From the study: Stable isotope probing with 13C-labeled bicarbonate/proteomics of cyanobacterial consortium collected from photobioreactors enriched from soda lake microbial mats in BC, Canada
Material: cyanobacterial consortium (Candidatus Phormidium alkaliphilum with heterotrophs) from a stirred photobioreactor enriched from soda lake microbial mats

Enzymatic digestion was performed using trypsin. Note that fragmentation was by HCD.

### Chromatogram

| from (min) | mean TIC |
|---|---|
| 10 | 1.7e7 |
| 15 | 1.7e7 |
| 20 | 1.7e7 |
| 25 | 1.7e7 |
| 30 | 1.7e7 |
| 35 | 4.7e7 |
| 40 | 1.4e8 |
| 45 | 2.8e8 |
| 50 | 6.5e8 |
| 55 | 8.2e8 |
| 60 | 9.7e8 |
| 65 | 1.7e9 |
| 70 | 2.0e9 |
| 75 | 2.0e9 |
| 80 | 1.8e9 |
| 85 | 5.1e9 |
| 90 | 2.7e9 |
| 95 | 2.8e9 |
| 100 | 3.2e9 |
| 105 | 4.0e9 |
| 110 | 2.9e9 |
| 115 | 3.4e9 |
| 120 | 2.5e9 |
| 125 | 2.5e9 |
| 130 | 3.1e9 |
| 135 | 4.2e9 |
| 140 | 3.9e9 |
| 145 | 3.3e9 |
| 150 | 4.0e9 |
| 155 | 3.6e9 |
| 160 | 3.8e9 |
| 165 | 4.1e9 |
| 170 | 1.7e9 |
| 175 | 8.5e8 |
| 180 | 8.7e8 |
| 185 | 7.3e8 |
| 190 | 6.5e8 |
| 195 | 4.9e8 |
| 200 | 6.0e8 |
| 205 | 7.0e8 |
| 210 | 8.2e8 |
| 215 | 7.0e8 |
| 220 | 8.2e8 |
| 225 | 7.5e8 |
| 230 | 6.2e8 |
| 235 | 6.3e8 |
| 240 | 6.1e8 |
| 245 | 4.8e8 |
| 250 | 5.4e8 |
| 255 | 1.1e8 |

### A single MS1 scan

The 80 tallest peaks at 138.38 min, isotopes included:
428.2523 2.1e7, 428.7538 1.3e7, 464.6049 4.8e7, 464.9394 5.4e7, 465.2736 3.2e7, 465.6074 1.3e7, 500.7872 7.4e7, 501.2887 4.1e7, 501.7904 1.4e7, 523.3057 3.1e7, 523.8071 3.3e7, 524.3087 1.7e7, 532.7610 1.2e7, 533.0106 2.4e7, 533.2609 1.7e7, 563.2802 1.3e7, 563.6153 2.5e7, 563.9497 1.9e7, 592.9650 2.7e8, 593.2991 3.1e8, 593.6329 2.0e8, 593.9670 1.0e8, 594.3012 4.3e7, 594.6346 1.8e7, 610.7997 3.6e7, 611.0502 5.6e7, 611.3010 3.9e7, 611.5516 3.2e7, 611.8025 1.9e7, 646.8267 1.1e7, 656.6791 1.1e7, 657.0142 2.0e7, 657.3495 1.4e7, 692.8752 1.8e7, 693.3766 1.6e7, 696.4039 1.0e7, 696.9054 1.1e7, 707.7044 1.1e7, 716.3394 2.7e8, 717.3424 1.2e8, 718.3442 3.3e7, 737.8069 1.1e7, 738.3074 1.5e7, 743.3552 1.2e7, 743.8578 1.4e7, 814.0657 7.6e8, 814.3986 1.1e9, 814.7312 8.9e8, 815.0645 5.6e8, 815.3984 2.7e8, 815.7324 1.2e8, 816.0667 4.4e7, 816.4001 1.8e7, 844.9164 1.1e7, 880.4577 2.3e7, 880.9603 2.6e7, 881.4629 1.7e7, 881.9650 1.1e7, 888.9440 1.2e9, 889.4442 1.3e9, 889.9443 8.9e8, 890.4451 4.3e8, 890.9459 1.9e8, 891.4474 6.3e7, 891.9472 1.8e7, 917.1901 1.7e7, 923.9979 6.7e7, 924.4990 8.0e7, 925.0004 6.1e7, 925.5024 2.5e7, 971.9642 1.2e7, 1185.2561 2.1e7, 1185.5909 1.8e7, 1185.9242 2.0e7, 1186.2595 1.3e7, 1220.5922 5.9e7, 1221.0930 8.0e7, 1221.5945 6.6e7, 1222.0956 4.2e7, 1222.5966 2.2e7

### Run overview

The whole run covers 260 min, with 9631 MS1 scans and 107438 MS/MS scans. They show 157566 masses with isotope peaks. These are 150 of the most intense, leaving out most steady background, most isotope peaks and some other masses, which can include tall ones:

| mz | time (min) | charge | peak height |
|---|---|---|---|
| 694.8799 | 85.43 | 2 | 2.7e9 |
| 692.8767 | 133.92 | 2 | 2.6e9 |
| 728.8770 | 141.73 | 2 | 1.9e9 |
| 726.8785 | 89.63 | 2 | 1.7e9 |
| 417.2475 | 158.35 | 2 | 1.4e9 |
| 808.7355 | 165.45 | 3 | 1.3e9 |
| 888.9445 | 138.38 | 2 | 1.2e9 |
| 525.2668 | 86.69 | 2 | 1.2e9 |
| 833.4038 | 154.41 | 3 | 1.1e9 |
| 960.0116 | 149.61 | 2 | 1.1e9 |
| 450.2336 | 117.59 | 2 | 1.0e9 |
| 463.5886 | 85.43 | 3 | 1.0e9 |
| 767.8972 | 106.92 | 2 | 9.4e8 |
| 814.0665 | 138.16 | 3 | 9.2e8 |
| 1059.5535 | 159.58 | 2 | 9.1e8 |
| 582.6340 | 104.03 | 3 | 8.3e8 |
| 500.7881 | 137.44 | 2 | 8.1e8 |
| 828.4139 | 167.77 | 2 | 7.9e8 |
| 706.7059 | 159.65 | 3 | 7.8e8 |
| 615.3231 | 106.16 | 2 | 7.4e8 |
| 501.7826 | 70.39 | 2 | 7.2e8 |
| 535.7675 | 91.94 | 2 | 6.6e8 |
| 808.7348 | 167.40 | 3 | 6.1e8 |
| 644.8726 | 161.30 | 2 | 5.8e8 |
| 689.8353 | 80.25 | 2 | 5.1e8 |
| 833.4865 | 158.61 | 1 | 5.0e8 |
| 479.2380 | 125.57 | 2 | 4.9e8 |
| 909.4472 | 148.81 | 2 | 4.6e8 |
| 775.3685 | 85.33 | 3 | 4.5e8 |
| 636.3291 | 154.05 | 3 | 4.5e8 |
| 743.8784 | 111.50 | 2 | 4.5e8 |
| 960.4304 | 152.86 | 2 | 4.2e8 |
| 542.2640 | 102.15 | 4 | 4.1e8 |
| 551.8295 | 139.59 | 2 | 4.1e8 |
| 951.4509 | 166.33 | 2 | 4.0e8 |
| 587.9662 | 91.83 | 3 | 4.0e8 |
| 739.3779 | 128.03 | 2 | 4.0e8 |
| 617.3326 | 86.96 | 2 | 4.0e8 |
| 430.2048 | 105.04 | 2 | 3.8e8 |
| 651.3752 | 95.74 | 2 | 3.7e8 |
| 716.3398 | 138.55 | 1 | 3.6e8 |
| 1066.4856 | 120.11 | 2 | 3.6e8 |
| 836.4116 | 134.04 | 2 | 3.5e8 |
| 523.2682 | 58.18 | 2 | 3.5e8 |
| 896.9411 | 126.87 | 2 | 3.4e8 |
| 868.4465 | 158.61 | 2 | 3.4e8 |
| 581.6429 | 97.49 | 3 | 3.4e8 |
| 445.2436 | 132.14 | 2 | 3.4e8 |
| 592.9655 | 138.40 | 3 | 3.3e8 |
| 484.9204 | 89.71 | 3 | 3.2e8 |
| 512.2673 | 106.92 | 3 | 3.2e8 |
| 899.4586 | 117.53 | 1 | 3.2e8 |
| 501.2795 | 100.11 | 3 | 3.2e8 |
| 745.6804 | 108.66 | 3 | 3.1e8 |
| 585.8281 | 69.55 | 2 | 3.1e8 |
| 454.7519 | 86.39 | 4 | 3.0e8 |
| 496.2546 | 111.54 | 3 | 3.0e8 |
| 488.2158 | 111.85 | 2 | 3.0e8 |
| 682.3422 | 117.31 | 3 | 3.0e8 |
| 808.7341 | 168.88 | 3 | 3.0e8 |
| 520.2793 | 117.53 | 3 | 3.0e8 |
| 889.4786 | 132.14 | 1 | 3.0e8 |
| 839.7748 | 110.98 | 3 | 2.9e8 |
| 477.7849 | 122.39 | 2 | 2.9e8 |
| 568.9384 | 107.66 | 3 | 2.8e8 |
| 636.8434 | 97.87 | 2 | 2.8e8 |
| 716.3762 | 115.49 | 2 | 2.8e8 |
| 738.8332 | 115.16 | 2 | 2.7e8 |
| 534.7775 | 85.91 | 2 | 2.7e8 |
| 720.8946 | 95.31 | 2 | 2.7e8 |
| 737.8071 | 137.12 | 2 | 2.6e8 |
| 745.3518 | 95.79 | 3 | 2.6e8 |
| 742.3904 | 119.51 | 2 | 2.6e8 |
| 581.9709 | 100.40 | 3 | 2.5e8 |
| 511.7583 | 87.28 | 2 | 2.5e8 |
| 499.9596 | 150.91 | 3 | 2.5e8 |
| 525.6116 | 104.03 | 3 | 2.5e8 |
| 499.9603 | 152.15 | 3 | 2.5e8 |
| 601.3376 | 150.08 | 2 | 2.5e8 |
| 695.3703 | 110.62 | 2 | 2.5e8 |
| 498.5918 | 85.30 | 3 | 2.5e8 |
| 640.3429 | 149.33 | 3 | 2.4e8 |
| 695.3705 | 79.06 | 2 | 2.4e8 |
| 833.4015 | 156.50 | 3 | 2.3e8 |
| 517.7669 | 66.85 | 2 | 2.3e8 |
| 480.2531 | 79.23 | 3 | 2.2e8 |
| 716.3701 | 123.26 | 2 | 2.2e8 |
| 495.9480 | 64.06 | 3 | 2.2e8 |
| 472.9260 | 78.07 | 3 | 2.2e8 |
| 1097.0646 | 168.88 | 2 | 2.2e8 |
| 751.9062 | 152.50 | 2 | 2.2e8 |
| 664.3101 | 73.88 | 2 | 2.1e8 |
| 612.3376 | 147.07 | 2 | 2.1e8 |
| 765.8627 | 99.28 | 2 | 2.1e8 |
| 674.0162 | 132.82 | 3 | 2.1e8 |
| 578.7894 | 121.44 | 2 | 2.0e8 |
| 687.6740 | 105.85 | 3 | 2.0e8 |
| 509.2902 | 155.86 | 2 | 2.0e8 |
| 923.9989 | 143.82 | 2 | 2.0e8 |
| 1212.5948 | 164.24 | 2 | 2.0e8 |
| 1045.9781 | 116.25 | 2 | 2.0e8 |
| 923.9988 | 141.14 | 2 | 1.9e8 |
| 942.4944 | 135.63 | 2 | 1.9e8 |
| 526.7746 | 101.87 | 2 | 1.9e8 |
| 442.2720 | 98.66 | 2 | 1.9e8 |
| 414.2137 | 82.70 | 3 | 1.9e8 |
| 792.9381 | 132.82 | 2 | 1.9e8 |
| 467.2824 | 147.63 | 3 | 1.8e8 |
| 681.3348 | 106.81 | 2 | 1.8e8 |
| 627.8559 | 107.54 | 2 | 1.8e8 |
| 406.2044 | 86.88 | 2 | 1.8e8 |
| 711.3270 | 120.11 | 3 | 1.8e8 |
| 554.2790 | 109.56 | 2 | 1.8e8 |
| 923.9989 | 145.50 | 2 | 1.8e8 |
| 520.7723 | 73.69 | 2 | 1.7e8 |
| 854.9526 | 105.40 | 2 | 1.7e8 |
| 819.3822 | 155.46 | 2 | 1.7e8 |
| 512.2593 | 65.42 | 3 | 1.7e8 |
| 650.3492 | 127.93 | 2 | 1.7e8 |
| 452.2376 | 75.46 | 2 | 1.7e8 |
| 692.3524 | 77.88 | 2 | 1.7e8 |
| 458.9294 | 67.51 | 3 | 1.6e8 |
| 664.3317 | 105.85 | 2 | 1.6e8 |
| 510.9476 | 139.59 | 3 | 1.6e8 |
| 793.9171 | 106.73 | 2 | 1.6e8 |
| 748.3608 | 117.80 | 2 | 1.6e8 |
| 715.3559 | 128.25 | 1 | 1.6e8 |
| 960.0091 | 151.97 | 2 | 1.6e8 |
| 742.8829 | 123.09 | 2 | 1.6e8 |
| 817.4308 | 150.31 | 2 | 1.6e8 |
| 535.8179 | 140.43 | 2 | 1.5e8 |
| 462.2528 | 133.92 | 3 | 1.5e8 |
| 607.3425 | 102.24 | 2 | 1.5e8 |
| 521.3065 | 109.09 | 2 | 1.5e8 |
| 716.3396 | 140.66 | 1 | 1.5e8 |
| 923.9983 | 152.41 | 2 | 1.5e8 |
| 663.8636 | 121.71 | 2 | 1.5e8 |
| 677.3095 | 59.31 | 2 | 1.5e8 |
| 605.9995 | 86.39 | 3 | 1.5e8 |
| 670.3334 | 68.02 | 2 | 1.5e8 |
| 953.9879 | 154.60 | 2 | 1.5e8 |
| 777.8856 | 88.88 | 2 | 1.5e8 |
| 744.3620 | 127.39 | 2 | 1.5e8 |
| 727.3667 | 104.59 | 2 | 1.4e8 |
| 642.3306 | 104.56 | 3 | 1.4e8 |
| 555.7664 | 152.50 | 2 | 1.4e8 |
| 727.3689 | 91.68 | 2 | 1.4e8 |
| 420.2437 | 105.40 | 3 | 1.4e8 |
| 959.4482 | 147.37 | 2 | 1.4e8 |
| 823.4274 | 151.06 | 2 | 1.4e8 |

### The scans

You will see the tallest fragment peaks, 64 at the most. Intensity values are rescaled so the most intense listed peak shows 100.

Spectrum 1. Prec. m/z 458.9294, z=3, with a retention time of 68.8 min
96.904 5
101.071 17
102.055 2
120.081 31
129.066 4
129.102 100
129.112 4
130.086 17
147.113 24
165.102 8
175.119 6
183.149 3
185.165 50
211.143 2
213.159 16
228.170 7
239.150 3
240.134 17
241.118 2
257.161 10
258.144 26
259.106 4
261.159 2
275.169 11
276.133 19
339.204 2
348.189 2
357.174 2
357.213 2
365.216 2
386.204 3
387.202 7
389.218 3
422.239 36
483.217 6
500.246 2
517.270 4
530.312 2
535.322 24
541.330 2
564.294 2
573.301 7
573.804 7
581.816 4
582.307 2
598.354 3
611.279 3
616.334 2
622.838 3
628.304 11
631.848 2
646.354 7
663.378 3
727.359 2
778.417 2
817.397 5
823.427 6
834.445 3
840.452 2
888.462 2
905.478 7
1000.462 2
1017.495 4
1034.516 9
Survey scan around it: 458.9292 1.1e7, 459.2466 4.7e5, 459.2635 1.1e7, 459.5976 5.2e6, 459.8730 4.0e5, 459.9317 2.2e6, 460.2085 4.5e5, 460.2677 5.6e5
Peptide matches:
- IVKEAGNQLFQK | almost certain, 99%
Fragment matches: {"129.102": "y1-H2O", "185.165": "a2", "422.239": "y3", "120.081": "F immonium", "258.144": "y2-NH3", "535.322": "y4", "147.113": "y1", "276.133": "int(FQ)", "101.071": "Q immonium", "130.086": "y1-NH3", "213.159": "b2", "275.169": "y2", "257.161": "y2-H2O", "1034.516": "y9", "905.478": "y8", "573.804": "y10-NH3(2+) iso1", "646.354": "y5-NH3", "228.170": "int(VK)", "573.301": "y10-NH3(2+)", "823.427": "b8-NH3", "1017.495": "y9-NH3", "581.816": "y10(2+)", "129.066": "int(AG)", "386.204": "int(KEAG)", "834.445": "y7", "598.354": "b6", "622.838": "y11-NH3(2+)", "389.218": "y6(2+)", "663.378": "y5", "348.189": "b7-NH3(2+)", "888.462": "y8-NH3", "840.452": "b8", "357.213": "int(VKE)", "339.204": "int(VKE-H2O)", "541.330": "b5", "102.055": "E immonium", "261.159": "int(LF)"}

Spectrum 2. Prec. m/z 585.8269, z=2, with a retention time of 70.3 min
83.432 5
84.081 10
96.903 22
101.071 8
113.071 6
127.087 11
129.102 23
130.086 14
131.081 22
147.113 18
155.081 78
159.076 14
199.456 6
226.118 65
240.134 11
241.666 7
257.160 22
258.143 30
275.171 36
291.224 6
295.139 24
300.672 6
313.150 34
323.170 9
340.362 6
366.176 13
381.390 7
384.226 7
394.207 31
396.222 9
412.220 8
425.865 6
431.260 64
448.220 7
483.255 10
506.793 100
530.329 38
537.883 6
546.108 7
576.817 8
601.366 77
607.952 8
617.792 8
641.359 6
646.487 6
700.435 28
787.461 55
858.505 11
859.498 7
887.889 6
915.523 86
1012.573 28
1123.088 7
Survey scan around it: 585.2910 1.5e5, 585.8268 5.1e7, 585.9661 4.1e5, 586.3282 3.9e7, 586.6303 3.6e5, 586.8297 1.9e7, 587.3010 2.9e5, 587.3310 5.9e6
Peptide matches:
- GTPGASVAVGVQK | almost certain, 99%
Fragment matches: {"506.793": "y11(2+)", "915.523": "y10", "155.081": "int(PG)", "601.366": "y6", "226.118": "int(PGA)", "431.260": "y4", "787.461": "y8", "530.329": "y5", "275.171": "y2", "313.150": "b4", "258.143": "y2-NH3", "700.435": "y7", "1012.573": "y11", "295.139": "b4-H2O", "129.102": "y1-H2O", "131.081": "a2", "257.160": "y2-H2O", "147.113": "y1", "159.076": "b2", "130.086": "y1-NH3", "366.176": "b5-H2O", "858.505": "y9", "127.087": "int(PG-CO)", "483.255": "int(PGASVA)", "84.081": "K-NH3 immonium", "576.817": "p-H2O(2+)", "101.071": "Q immonium", "412.220": "int(PGASV)", "384.226": "int(VGVQ)"}

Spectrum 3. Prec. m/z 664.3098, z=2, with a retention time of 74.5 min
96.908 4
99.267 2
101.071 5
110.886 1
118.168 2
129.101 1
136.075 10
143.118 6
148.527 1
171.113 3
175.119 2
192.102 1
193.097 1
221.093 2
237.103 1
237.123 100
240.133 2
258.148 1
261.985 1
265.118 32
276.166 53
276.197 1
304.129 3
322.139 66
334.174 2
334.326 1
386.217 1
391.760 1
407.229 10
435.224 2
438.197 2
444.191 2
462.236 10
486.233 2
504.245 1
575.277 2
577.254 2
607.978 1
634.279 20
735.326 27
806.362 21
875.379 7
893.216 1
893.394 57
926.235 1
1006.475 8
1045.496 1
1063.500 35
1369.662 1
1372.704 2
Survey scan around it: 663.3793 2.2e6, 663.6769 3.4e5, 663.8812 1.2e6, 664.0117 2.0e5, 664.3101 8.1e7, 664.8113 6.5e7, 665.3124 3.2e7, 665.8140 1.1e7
Peptide matches:
- TYGLSATGDADTR | almost certain, 99%
Fragment matches: {"237.123": "a2", "322.139": "b3", "893.394": "y9", "276.166": "y2", "1063.500": "y11", "265.118": "b2", "735.326": "y7", "806.362": "y8", "634.279": "y6", "407.229": "a4", "136.075": "Y immonium", "1006.475": "y10", "875.379": "y9-H2O", "143.118": "int(GL-CO)", "171.113": "int(GL)", "304.129": "b3-H2O", "221.093": "int(YG)", "435.224": "b4", "438.197": "y9-H2O(2+)", "334.174": "int(YGL)", "175.119": "y1", "575.277": "b6-H2O", "577.254": "y5", "193.097": "int(YG-CO)", "1045.496": "y11-H2O", "504.245": "b5-H2O"}

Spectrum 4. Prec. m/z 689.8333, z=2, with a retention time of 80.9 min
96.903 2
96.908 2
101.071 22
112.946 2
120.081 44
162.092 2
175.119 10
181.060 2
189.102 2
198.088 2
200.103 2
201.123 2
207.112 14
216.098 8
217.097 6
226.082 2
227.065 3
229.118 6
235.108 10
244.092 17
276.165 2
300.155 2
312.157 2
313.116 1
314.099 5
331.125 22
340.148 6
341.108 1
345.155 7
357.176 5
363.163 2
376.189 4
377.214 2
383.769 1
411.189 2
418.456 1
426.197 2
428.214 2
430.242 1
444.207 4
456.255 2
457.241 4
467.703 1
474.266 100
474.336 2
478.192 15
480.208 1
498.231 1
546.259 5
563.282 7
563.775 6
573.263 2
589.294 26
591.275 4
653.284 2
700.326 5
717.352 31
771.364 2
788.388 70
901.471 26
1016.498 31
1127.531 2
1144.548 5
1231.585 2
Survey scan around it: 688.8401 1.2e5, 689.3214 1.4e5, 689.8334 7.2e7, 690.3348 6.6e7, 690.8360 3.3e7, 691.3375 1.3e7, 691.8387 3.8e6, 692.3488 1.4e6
Peptide matches:
- FSQDLAQDPTTR | almost certain, 99%
Fragment matches: {"474.266": "y4", "788.388": "y7", "120.081": "F immonium", "717.352": "y6", "1016.498": "y9", "589.294": "y5", "901.471": "y8", "101.071": "Q immonium", "331.125": "int(SQD)", "244.092": "int(QD)", "478.192": "b4", "207.112": "a2", "235.108": "b2", "175.119": "y1", "216.098": "int(SQ)", "345.155": "b3-H2O", "563.282": "a5", "217.097": "b2-H2O", "563.775": "y10-H2O(2+)", "229.118": "int(DL)", "1144.548": "y10", "357.176": "int(QDL)", "700.326": "y6-NH3", "444.207": "int(SQDL)", "457.241": "y4-NH3", "591.275": "b5", "276.165": "y2", "300.155": "int(DLA)", "363.163": "b3", "1231.585": "y11", "456.255": "y4-H2O", "573.263": "b5-H2O", "428.214": "int(QDLA)", "771.364": "y7-NH3", "198.088": "int(SQ-H2O)", "1127.531": "y10-NH3", "200.103": "int(AQ)", "377.214": "y3", "201.123": "int(DL-CO)", "313.116": "int(SQD-H2O)"}

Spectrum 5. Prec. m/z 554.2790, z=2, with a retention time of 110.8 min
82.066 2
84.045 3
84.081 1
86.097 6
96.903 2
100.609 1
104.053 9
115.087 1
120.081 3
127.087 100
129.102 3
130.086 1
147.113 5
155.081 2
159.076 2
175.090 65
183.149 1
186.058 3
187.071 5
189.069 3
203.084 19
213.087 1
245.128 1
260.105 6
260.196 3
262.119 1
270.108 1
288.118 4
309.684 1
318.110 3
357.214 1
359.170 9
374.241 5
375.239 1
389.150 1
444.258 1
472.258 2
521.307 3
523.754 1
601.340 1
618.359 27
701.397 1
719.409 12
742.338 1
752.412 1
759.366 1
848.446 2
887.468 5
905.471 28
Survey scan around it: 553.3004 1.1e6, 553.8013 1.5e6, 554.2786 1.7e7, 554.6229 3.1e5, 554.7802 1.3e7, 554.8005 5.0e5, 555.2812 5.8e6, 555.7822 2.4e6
Peptide matches:
- AMGETPFNLK | almost certain, 99%
Fragment matches: {"175.090": "a2", "905.471": "y8", "618.359": "y5", "203.084": "b2", "719.409": "y6", "359.170": "int(PFN)", "104.053": "M immonium", "86.097": "L/I immonium", "260.105": "b3", "187.071": "int(GE)", "147.113": "y1", "374.241": "y3", "887.468": "y8-H2O", "288.118": "int(GET)", "120.081": "F immonium", "189.069": "int(MG)", "129.102": "y1-H2O", "521.307": "y4", "84.045": "E-H2O immonium", "260.196": "y2", "318.110": "int(MGE)", "472.258": "int(PFNL)", "848.446": "y7", "159.076": "int(GE-CO)", "130.086": "y1-NH3", "270.108": "int(GET-H2O)", "84.081": "K-NH3 immonium", "601.340": "y5-NH3", "309.684": "y5(2+)", "357.214": "y3-NH3", "701.397": "y6-H2O", "389.150": "b4", "245.128": "int(PF)", "262.119": "int(FN)"}

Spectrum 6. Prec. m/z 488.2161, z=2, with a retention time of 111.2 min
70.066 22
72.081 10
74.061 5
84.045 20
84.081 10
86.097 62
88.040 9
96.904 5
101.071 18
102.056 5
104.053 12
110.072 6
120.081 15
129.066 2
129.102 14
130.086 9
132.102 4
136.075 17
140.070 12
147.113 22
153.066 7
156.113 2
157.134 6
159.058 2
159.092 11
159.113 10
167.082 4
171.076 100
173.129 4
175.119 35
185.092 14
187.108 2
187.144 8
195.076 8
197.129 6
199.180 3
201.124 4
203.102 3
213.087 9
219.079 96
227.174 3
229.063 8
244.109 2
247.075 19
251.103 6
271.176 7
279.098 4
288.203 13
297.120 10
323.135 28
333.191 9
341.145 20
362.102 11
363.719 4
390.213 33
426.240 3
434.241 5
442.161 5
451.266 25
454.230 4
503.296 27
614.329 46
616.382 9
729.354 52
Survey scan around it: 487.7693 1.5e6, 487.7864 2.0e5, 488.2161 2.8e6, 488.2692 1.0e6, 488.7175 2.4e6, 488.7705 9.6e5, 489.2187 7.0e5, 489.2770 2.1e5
Peptide matches:
- DMDYYLR | almost certain, 99%
Fragment matches: {"219.079": "a2", "86.097": "L/I immonium", "729.354": "y5", "614.329": "y4", "175.119": "y1", "451.266": "y3", "247.075": "b2", "136.075": "Y immonium", "288.203": "y2", "104.053": "M immonium", "362.102": "b3", "88.040": "a1", "229.063": "b2-H2O", "271.176": "y2-NH3", "251.103": "int(DY-CO)", "442.161": "int(DYY)", "434.241": "y3-NH3", "279.098": "int(DY)"}

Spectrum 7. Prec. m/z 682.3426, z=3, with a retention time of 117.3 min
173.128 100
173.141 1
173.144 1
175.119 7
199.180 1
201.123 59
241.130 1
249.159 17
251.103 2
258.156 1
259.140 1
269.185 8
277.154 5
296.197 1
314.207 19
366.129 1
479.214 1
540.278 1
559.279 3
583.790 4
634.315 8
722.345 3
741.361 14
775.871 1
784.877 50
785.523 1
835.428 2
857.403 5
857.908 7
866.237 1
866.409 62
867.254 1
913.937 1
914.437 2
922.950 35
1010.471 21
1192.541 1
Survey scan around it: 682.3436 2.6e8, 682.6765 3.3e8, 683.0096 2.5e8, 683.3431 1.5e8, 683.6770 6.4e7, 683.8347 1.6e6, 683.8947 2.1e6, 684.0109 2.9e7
Peptide matches:
- SLLYSDITRPGGNMYTTR | highly likely, 90%
Fragment matches: {"173.128": "a2", "866.409": "y15(2+)", "201.123": "b2", "784.877": "y14(2+)", "922.950": "y16(2+)", "314.207": "b3", "249.159": "int(LY-CO)", "741.361": "y13(2+)", "175.119": "y1", "857.908": "y15-H2O(2+) iso1", "857.403": "y15-H2O(2+)", "277.154": "int(LY)", "251.103": "int(YS)", "914.437": "y16-NH3(2+)", "366.129": "int(YSD)", "540.278": "y4", "775.871": "y14-H2O(2+)", "259.140": "y2-NH3", "479.214": "int(LYSD)", "296.197": "b3-H2O", "258.156": "y2-H2O", "913.937": "y16-H2O(2+)"}

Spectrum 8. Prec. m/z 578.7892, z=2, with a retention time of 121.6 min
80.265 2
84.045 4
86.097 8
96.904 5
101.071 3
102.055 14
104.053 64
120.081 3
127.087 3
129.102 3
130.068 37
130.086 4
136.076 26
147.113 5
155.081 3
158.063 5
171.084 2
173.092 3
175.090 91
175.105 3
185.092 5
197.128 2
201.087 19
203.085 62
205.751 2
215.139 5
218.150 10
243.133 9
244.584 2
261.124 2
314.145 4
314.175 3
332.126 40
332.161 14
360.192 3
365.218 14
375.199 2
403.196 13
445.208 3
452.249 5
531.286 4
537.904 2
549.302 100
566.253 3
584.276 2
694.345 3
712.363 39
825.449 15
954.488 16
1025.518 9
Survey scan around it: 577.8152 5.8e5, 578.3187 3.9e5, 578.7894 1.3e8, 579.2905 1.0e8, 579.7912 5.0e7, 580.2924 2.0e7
Peptide matches:
- MAELYPSFAK | almost certain, 99%
Fragment matches: {"549.302": "y5", "175.090": "a2", "104.053": "M immonium", "203.085": "b2", "332.126": "b3", "712.363": "y6", "136.076": "Y immonium", "201.087": "int(AE)", "954.488": "y8", "825.449": "y7", "102.055": "E immonium", "332.161": "int(PSF)", "365.218": "y3", "403.196": "int(PSFA)", "218.150": "y2", "243.133": "int(EL)", "1025.518": "y9", "86.097": "L/I immonium", "185.092": "int(PS)", "452.249": "y4", "215.139": "int(EL-CO)", "147.113": "y1", "531.286": "y5-H2O", "84.045": "E-H2O immonium", "130.086": "y1-NH3", "129.102": "y1-H2O", "173.092": "int(AE-CO)", "120.081": "F immonium", "445.208": "b4", "261.124": "int(YP)"}

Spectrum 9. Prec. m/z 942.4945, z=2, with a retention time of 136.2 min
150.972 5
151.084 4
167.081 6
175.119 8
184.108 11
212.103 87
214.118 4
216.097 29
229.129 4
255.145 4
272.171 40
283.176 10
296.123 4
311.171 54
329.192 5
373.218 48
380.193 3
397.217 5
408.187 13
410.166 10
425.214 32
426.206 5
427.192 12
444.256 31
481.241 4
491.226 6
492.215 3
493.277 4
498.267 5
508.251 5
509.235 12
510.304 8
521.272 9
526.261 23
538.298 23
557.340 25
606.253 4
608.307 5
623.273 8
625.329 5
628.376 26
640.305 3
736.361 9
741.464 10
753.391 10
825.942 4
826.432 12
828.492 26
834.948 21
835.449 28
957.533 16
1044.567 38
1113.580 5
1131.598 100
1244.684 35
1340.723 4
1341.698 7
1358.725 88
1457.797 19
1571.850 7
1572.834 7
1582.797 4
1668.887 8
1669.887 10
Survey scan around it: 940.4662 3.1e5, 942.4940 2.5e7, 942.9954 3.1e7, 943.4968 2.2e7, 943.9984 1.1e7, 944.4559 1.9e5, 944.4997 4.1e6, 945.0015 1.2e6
Peptide matches:
- TNPNVNLSSESLALATPR | almost certain, 99%
Fragment matches: {"1131.598": "y11", "1358.725": "y13", "212.103": "int(NP)", "311.171": "int(PNV)", "373.218": "y3", "272.171": "y2", "1044.567": "y10", "1244.684": "y12", "425.214": "int(NPNV)", "444.256": "y4", "216.097": "b2", "835.449": "y16(2+) iso1", "828.492": "y8", "628.376": "y6", "557.340": "y5", "526.261": "b5", "538.298": "int(PNVNL)", "834.948": "y16(2+)", "1457.797": "y14", "957.533": "y9", "509.235": "b5-NH3", "427.192": "b4", "826.432": "y16-NH3(2+)", "184.108": "int(NP-CO)", "741.464": "y7", "410.166": "b4-NH3", "753.391": "b7", "1669.887": "y16 iso1", "736.361": "b7-NH3", "623.273": "b6-NH3", "1668.887": "y16", "175.119": "y1", "1341.698": "y13-NH3", "1571.850": "y15", "625.329": "int(PNVNLS)", "1113.580": "y11-H2O", "508.251": "b5-H2O", "498.267": "a5", "1340.723": "y13-H2O", "214.118": "int(NV)", "255.145": "y2-NH3", "296.123": "b3-NH3", "825.942": "y16-H2O(2+)", "640.305": "b6"}

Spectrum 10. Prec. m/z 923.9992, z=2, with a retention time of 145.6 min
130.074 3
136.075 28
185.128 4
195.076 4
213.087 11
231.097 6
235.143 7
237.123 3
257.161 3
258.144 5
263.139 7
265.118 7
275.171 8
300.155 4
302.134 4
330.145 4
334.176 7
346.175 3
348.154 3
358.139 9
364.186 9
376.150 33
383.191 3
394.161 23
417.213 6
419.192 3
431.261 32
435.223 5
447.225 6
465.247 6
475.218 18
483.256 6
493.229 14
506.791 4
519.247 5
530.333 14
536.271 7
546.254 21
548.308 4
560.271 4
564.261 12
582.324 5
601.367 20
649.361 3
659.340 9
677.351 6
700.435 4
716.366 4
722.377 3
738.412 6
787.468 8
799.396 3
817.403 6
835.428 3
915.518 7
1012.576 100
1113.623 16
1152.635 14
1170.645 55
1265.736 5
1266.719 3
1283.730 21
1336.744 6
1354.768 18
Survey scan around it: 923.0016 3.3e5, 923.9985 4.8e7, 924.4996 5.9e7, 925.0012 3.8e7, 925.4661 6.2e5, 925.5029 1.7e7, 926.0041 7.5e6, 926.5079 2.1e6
Relative to scan 2, the neutral mass is about 676.34 Da heavier. The peaks in common include that scan's y4, y5, y6, y7, y8, y10, y11 and y11(2+).
Peptide matches:
- ETYVALGTPGASVAVGVQK | almost certain, 99%
Fragment matches: {"1012.576": "y11", "1170.645": "y13", "376.150": "b3-H2O", "431.261": "y4", "136.075": "Y immonium", "394.161": "b3", "546.254": "b5-H2O", "1283.730": "y14", "601.367": "y6", "1354.768": "y15", "475.218": "b4-H2O", "1113.623": "y12", "1152.635": "y13-H2O", "530.333": "y5", "493.229": "b4", "564.261": "b5", "213.087": "b2-H2O", "659.340": "b6-H2O", "364.186": "int(TYV)", "787.468": "y8", "275.171": "y2", "235.143": "int(YV-CO)", "265.118": "int(TY)", "536.271": "a5", "263.139": "int(YV)", "334.176": "int(YVA)", "915.518": "y10", "231.097": "b2", "677.351": "b6", "817.403": "b8-H2O", "483.256": "int(PGASVA)", "435.223": "int(TYVA)", "258.144": "y2-NH3", "548.308": "y12-H2O(2+)", "185.128": "int(AL)", "506.791": "y11(2+)", "700.435": "y7", "716.366": "b7-H2O", "237.123": "int(TY-CO)", "346.175": "int(TYV-H2O)", "257.161": "y2-H2O"}

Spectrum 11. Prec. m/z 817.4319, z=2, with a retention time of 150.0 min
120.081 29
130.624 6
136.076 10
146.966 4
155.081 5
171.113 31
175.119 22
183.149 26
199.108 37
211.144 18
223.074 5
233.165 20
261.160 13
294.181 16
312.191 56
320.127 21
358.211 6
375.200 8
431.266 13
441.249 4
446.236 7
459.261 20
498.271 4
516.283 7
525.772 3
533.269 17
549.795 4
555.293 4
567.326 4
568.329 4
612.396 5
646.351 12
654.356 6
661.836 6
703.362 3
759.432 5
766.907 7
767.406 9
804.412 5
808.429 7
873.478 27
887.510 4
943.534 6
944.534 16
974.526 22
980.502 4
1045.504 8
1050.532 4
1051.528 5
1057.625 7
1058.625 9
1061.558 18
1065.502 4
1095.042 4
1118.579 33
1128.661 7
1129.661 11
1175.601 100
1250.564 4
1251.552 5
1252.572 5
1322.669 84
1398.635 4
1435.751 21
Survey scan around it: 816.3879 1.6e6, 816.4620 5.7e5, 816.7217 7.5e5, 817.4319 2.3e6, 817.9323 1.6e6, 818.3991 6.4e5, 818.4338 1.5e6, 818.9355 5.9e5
Peptide matches:
- TPIFGGSTGGLLSAAER | almost certain, 99%
Fragment matches: {"1175.601": "y13", "1322.669": "y14", "312.191": "b3", "199.108": "b2", "1118.579": "y12", "171.113": "a2", "120.081": "F immonium", "873.478": "y9", "183.149": "int(PI-CO)", "175.119": "y1", "974.526": "y10", "1435.751": "y15", "459.261": "b4", "233.165": "int(IF-CO)", "1061.558": "y11", "211.144": "int(PI)", "533.269": "y5", "294.181": "b3-H2O", "261.160": "int(IF)", "431.266": "a4", "646.351": "y6", "767.406": "y16(2+) iso1", "375.200": "y3", "766.907": "y16(2+)", "808.429": "p-H2O(2+)", "516.283": "b5", "446.236": "y4", "358.211": "int(PIF)", "661.836": "y14(2+)", "759.432": "y7", "441.249": "b4-H2O", "555.293": "b6-H2O", "498.271": "b5-H2O"}

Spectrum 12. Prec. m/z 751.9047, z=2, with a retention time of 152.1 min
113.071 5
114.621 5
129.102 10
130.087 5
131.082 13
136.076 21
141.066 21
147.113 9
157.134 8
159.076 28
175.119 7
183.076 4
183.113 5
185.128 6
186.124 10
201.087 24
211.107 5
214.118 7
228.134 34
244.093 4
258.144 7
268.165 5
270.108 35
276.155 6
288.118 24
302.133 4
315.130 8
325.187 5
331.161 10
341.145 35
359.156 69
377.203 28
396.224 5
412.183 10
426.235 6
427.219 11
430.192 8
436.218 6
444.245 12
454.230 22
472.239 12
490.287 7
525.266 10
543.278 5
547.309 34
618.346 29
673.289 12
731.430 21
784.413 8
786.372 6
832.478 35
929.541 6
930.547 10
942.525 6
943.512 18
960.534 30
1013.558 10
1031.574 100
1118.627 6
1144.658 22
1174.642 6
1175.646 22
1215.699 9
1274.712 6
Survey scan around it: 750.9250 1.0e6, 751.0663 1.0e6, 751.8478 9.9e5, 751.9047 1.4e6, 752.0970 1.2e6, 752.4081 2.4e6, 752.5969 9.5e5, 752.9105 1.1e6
Peptide matches:
- GTEAIAQTLAGLTEK | almost certain, 99%
Fragment matches: {"1031.574": "y10", "359.156": "b4", "341.145": "b4-H2O", "832.478": "y8", "270.108": "b3-H2O", "547.309": "y5", "960.534": "y9", "618.346": "y6", "159.076": "b2", "377.203": "y3", "201.087": "int(EA)", "288.118": "b3", "454.230": "b5-H2O", "1144.658": "y11", "141.066": "b2-H2O", "731.430": "y7", "943.512": "y9-NH3", "131.082": "a2", "472.239": "b5", "444.245": "a5", "129.102": "y1-H2O", "1013.558": "y10-H2O", "331.161": "a4", "525.266": "b6-H2O", "147.113": "y1", "1215.699": "y12", "157.134": "int(AI-CO)", "490.287": "y4", "258.144": "y2-H2O", "276.155": "y2", "185.128": "int(AI)", "942.525": "y9-H2O", "543.278": "b6", "130.087": "y1-NH3", "183.076": "int(EA-H2O)", "302.133": "int(TEA)"}

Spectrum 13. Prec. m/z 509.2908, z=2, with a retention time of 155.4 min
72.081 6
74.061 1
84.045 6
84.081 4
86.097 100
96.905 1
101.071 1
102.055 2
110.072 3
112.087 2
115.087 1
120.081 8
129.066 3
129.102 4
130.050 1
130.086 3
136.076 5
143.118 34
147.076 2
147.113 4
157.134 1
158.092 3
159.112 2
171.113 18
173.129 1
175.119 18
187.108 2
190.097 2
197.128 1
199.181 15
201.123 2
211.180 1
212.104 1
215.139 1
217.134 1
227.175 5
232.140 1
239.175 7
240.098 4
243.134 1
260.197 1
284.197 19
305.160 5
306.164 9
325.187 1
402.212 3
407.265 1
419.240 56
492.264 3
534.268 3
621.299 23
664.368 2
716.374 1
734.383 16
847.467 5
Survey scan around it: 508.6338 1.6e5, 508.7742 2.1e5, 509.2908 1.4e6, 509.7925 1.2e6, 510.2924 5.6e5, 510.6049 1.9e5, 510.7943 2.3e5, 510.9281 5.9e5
Peptide matches:
- GLLLSDPFR | almost certain, 99%
Fragment matches: {"86.097": "L/I immonium", "419.240": "y3", "143.118": "a2", "621.299": "y5", "284.197": "b3", "171.113": "b2", "175.119": "y1", "734.383": "y6", "199.181": "int(LL-CO)", "120.081": "F immonium", "305.160": "y2-NH3", "227.175": "int(LL)", "847.467": "y7", "402.212": "y3-NH3", "534.268": "y4", "158.092": "y1-NH3", "201.123": "int(LS)", "112.087": "R-NH3 immonium", "173.129": "int(LS-CO)", "716.374": "y6-H2O"}

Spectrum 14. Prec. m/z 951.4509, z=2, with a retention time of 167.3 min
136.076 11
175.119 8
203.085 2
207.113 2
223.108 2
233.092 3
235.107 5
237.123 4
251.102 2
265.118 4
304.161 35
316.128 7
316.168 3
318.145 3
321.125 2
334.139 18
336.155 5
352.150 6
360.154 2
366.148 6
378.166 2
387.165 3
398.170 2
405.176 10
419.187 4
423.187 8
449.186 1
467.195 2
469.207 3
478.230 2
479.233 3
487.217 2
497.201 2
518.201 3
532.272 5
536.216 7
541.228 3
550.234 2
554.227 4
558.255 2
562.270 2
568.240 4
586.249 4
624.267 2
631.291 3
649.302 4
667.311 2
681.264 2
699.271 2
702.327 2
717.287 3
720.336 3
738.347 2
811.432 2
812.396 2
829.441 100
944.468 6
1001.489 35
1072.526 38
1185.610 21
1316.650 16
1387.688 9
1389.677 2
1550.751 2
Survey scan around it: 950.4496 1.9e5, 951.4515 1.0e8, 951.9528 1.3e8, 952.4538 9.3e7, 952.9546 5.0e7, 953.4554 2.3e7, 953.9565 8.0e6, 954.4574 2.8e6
Peptide matches:
- YSTYAMLAGDPSILDER | almost certain, 99%
Fragment matches: {"829.441": "y7", "1072.526": "y10", "304.161": "y2", "1001.489": "y9", "1185.610": "y11", "334.139": "b3-H2O", "1316.650": "y12", "136.076": "Y immonium", "1387.688": "y13", "423.187": "int(STYA)", "175.119": "y1", "366.148": "int(YAM)", "944.468": "y8", "352.150": "b3", "336.155": "int(TYA)", "532.272": "y4", "235.107": "int(YA)", "419.187": "y3", "586.249": "b5", "237.123": "int(TY-CO)", "265.118": "int(TY)", "568.240": "b5-H2O", "316.168": "int(AML)", "233.092": "b2-H2O", "318.145": "int(TYA-H2O)", "479.233": "int(YAML)", "717.287": "b6", "558.255": "a5", "203.085": "int(AM)", "251.102": "b2", "497.201": "b4-H2O", "811.432": "y7-H2O", "207.113": "int(YA-CO)", "467.195": "int(TYAM)", "223.108": "a2", "1550.751": "y14"}

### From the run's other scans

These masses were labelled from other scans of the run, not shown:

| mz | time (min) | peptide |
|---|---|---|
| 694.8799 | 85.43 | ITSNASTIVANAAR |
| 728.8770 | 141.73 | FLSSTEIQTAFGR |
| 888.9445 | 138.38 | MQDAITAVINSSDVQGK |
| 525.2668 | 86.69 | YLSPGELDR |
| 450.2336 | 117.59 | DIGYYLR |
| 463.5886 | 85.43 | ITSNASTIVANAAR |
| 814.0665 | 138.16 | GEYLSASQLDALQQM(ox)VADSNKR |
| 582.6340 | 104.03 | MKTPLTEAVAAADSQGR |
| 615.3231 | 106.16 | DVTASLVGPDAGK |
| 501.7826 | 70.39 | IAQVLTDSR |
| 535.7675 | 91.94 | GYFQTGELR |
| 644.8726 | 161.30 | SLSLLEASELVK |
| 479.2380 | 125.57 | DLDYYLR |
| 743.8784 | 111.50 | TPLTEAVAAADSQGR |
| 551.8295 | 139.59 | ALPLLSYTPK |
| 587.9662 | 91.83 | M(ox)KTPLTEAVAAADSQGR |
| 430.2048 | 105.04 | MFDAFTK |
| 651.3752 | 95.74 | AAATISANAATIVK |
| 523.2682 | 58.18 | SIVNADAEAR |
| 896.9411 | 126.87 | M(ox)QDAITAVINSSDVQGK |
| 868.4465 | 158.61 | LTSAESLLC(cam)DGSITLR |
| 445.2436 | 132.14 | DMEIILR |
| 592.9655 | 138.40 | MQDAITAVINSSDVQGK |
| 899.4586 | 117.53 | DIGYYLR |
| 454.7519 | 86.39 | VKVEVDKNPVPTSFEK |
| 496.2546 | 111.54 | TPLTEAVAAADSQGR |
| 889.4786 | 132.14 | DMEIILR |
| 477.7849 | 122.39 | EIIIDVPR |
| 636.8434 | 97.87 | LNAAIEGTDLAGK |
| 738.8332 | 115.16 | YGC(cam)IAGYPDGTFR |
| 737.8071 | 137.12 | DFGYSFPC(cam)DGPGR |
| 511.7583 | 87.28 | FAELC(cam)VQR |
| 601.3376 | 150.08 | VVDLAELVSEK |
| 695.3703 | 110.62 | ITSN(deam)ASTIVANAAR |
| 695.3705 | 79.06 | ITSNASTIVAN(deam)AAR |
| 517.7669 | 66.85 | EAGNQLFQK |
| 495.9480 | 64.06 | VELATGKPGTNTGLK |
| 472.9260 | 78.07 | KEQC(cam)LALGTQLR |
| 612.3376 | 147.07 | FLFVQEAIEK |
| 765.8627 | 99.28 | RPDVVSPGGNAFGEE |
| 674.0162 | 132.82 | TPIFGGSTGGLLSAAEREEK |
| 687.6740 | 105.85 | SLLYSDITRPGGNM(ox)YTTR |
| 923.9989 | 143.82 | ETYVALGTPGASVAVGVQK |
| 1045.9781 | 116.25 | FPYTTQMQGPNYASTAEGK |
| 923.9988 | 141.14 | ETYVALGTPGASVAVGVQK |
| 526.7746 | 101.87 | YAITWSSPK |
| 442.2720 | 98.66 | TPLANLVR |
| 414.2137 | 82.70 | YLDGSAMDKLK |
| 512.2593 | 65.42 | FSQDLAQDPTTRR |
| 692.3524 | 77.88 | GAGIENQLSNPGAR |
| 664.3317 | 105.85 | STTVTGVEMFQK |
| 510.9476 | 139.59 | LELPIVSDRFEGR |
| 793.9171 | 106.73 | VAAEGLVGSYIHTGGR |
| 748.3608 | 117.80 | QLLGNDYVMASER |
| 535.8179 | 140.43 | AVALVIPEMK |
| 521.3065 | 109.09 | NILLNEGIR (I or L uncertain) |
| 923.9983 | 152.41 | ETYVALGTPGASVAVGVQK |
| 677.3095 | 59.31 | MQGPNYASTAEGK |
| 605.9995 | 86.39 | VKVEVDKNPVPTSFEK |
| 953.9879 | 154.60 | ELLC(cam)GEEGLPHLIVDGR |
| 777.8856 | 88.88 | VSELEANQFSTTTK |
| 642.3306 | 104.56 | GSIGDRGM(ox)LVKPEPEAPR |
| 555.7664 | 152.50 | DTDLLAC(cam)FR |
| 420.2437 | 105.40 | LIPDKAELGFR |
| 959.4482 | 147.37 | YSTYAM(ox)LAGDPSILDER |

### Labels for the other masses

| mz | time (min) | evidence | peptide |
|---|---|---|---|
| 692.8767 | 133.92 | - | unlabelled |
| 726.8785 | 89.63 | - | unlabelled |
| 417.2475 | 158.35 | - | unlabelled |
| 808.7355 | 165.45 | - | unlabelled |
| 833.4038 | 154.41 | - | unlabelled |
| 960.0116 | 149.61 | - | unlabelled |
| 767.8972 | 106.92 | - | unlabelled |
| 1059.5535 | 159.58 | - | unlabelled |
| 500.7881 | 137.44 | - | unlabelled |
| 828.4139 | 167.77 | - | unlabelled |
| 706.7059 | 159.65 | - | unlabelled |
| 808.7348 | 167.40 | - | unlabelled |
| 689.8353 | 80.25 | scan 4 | FSQDLAQDPTTR |
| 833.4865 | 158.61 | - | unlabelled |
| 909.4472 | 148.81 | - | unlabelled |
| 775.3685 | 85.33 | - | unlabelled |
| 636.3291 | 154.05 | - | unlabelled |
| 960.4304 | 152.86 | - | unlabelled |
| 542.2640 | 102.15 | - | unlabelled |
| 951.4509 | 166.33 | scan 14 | YSTYAMLAGDPSILDER |
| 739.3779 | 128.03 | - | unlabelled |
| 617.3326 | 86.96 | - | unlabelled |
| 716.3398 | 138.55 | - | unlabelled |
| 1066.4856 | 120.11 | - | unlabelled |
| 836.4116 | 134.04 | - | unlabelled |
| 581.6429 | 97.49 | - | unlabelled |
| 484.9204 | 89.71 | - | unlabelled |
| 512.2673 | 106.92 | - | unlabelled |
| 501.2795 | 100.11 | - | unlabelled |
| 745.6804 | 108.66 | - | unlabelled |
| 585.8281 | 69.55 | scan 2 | GTPGASVAVGVQK |
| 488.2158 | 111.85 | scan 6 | DMDYYLR |
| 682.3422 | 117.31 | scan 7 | SLLYSDITRPGGNMYTTR |
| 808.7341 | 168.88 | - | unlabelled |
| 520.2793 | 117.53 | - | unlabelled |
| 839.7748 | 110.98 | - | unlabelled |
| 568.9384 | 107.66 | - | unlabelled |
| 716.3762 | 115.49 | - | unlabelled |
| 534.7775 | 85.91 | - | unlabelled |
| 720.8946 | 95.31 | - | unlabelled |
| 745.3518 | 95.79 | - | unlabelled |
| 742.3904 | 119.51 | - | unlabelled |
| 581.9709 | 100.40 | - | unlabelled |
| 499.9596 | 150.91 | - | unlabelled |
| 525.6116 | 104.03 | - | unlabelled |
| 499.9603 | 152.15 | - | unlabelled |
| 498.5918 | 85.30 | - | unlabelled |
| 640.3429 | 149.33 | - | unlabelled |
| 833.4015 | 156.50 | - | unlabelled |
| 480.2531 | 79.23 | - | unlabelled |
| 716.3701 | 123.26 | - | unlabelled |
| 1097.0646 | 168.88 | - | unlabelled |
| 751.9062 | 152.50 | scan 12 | GTEAIAQTLAGLTEK |
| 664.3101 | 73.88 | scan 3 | TYGLSATGDADTR |
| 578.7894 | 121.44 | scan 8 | MAELYPSFAK |
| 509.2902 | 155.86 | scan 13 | GLLLSDPFR |
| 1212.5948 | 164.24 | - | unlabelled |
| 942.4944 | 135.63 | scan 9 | TNPNVNLSSESLALATPR |
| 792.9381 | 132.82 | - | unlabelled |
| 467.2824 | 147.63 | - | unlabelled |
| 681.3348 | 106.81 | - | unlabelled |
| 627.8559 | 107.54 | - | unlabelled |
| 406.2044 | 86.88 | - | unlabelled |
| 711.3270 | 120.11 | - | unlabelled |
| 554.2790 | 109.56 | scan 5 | AMGETPFNLK |
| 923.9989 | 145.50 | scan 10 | ETYVALGTPGASVAVGVQK |
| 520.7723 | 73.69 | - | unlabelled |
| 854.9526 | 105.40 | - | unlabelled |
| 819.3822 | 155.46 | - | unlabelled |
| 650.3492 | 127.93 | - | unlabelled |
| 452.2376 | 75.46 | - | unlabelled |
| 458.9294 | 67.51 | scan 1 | IVKEAGNQLFQK |
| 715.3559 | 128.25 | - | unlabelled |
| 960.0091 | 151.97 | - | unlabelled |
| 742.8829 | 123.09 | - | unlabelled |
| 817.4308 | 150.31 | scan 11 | TPIFGGSTGGLLSAAER |
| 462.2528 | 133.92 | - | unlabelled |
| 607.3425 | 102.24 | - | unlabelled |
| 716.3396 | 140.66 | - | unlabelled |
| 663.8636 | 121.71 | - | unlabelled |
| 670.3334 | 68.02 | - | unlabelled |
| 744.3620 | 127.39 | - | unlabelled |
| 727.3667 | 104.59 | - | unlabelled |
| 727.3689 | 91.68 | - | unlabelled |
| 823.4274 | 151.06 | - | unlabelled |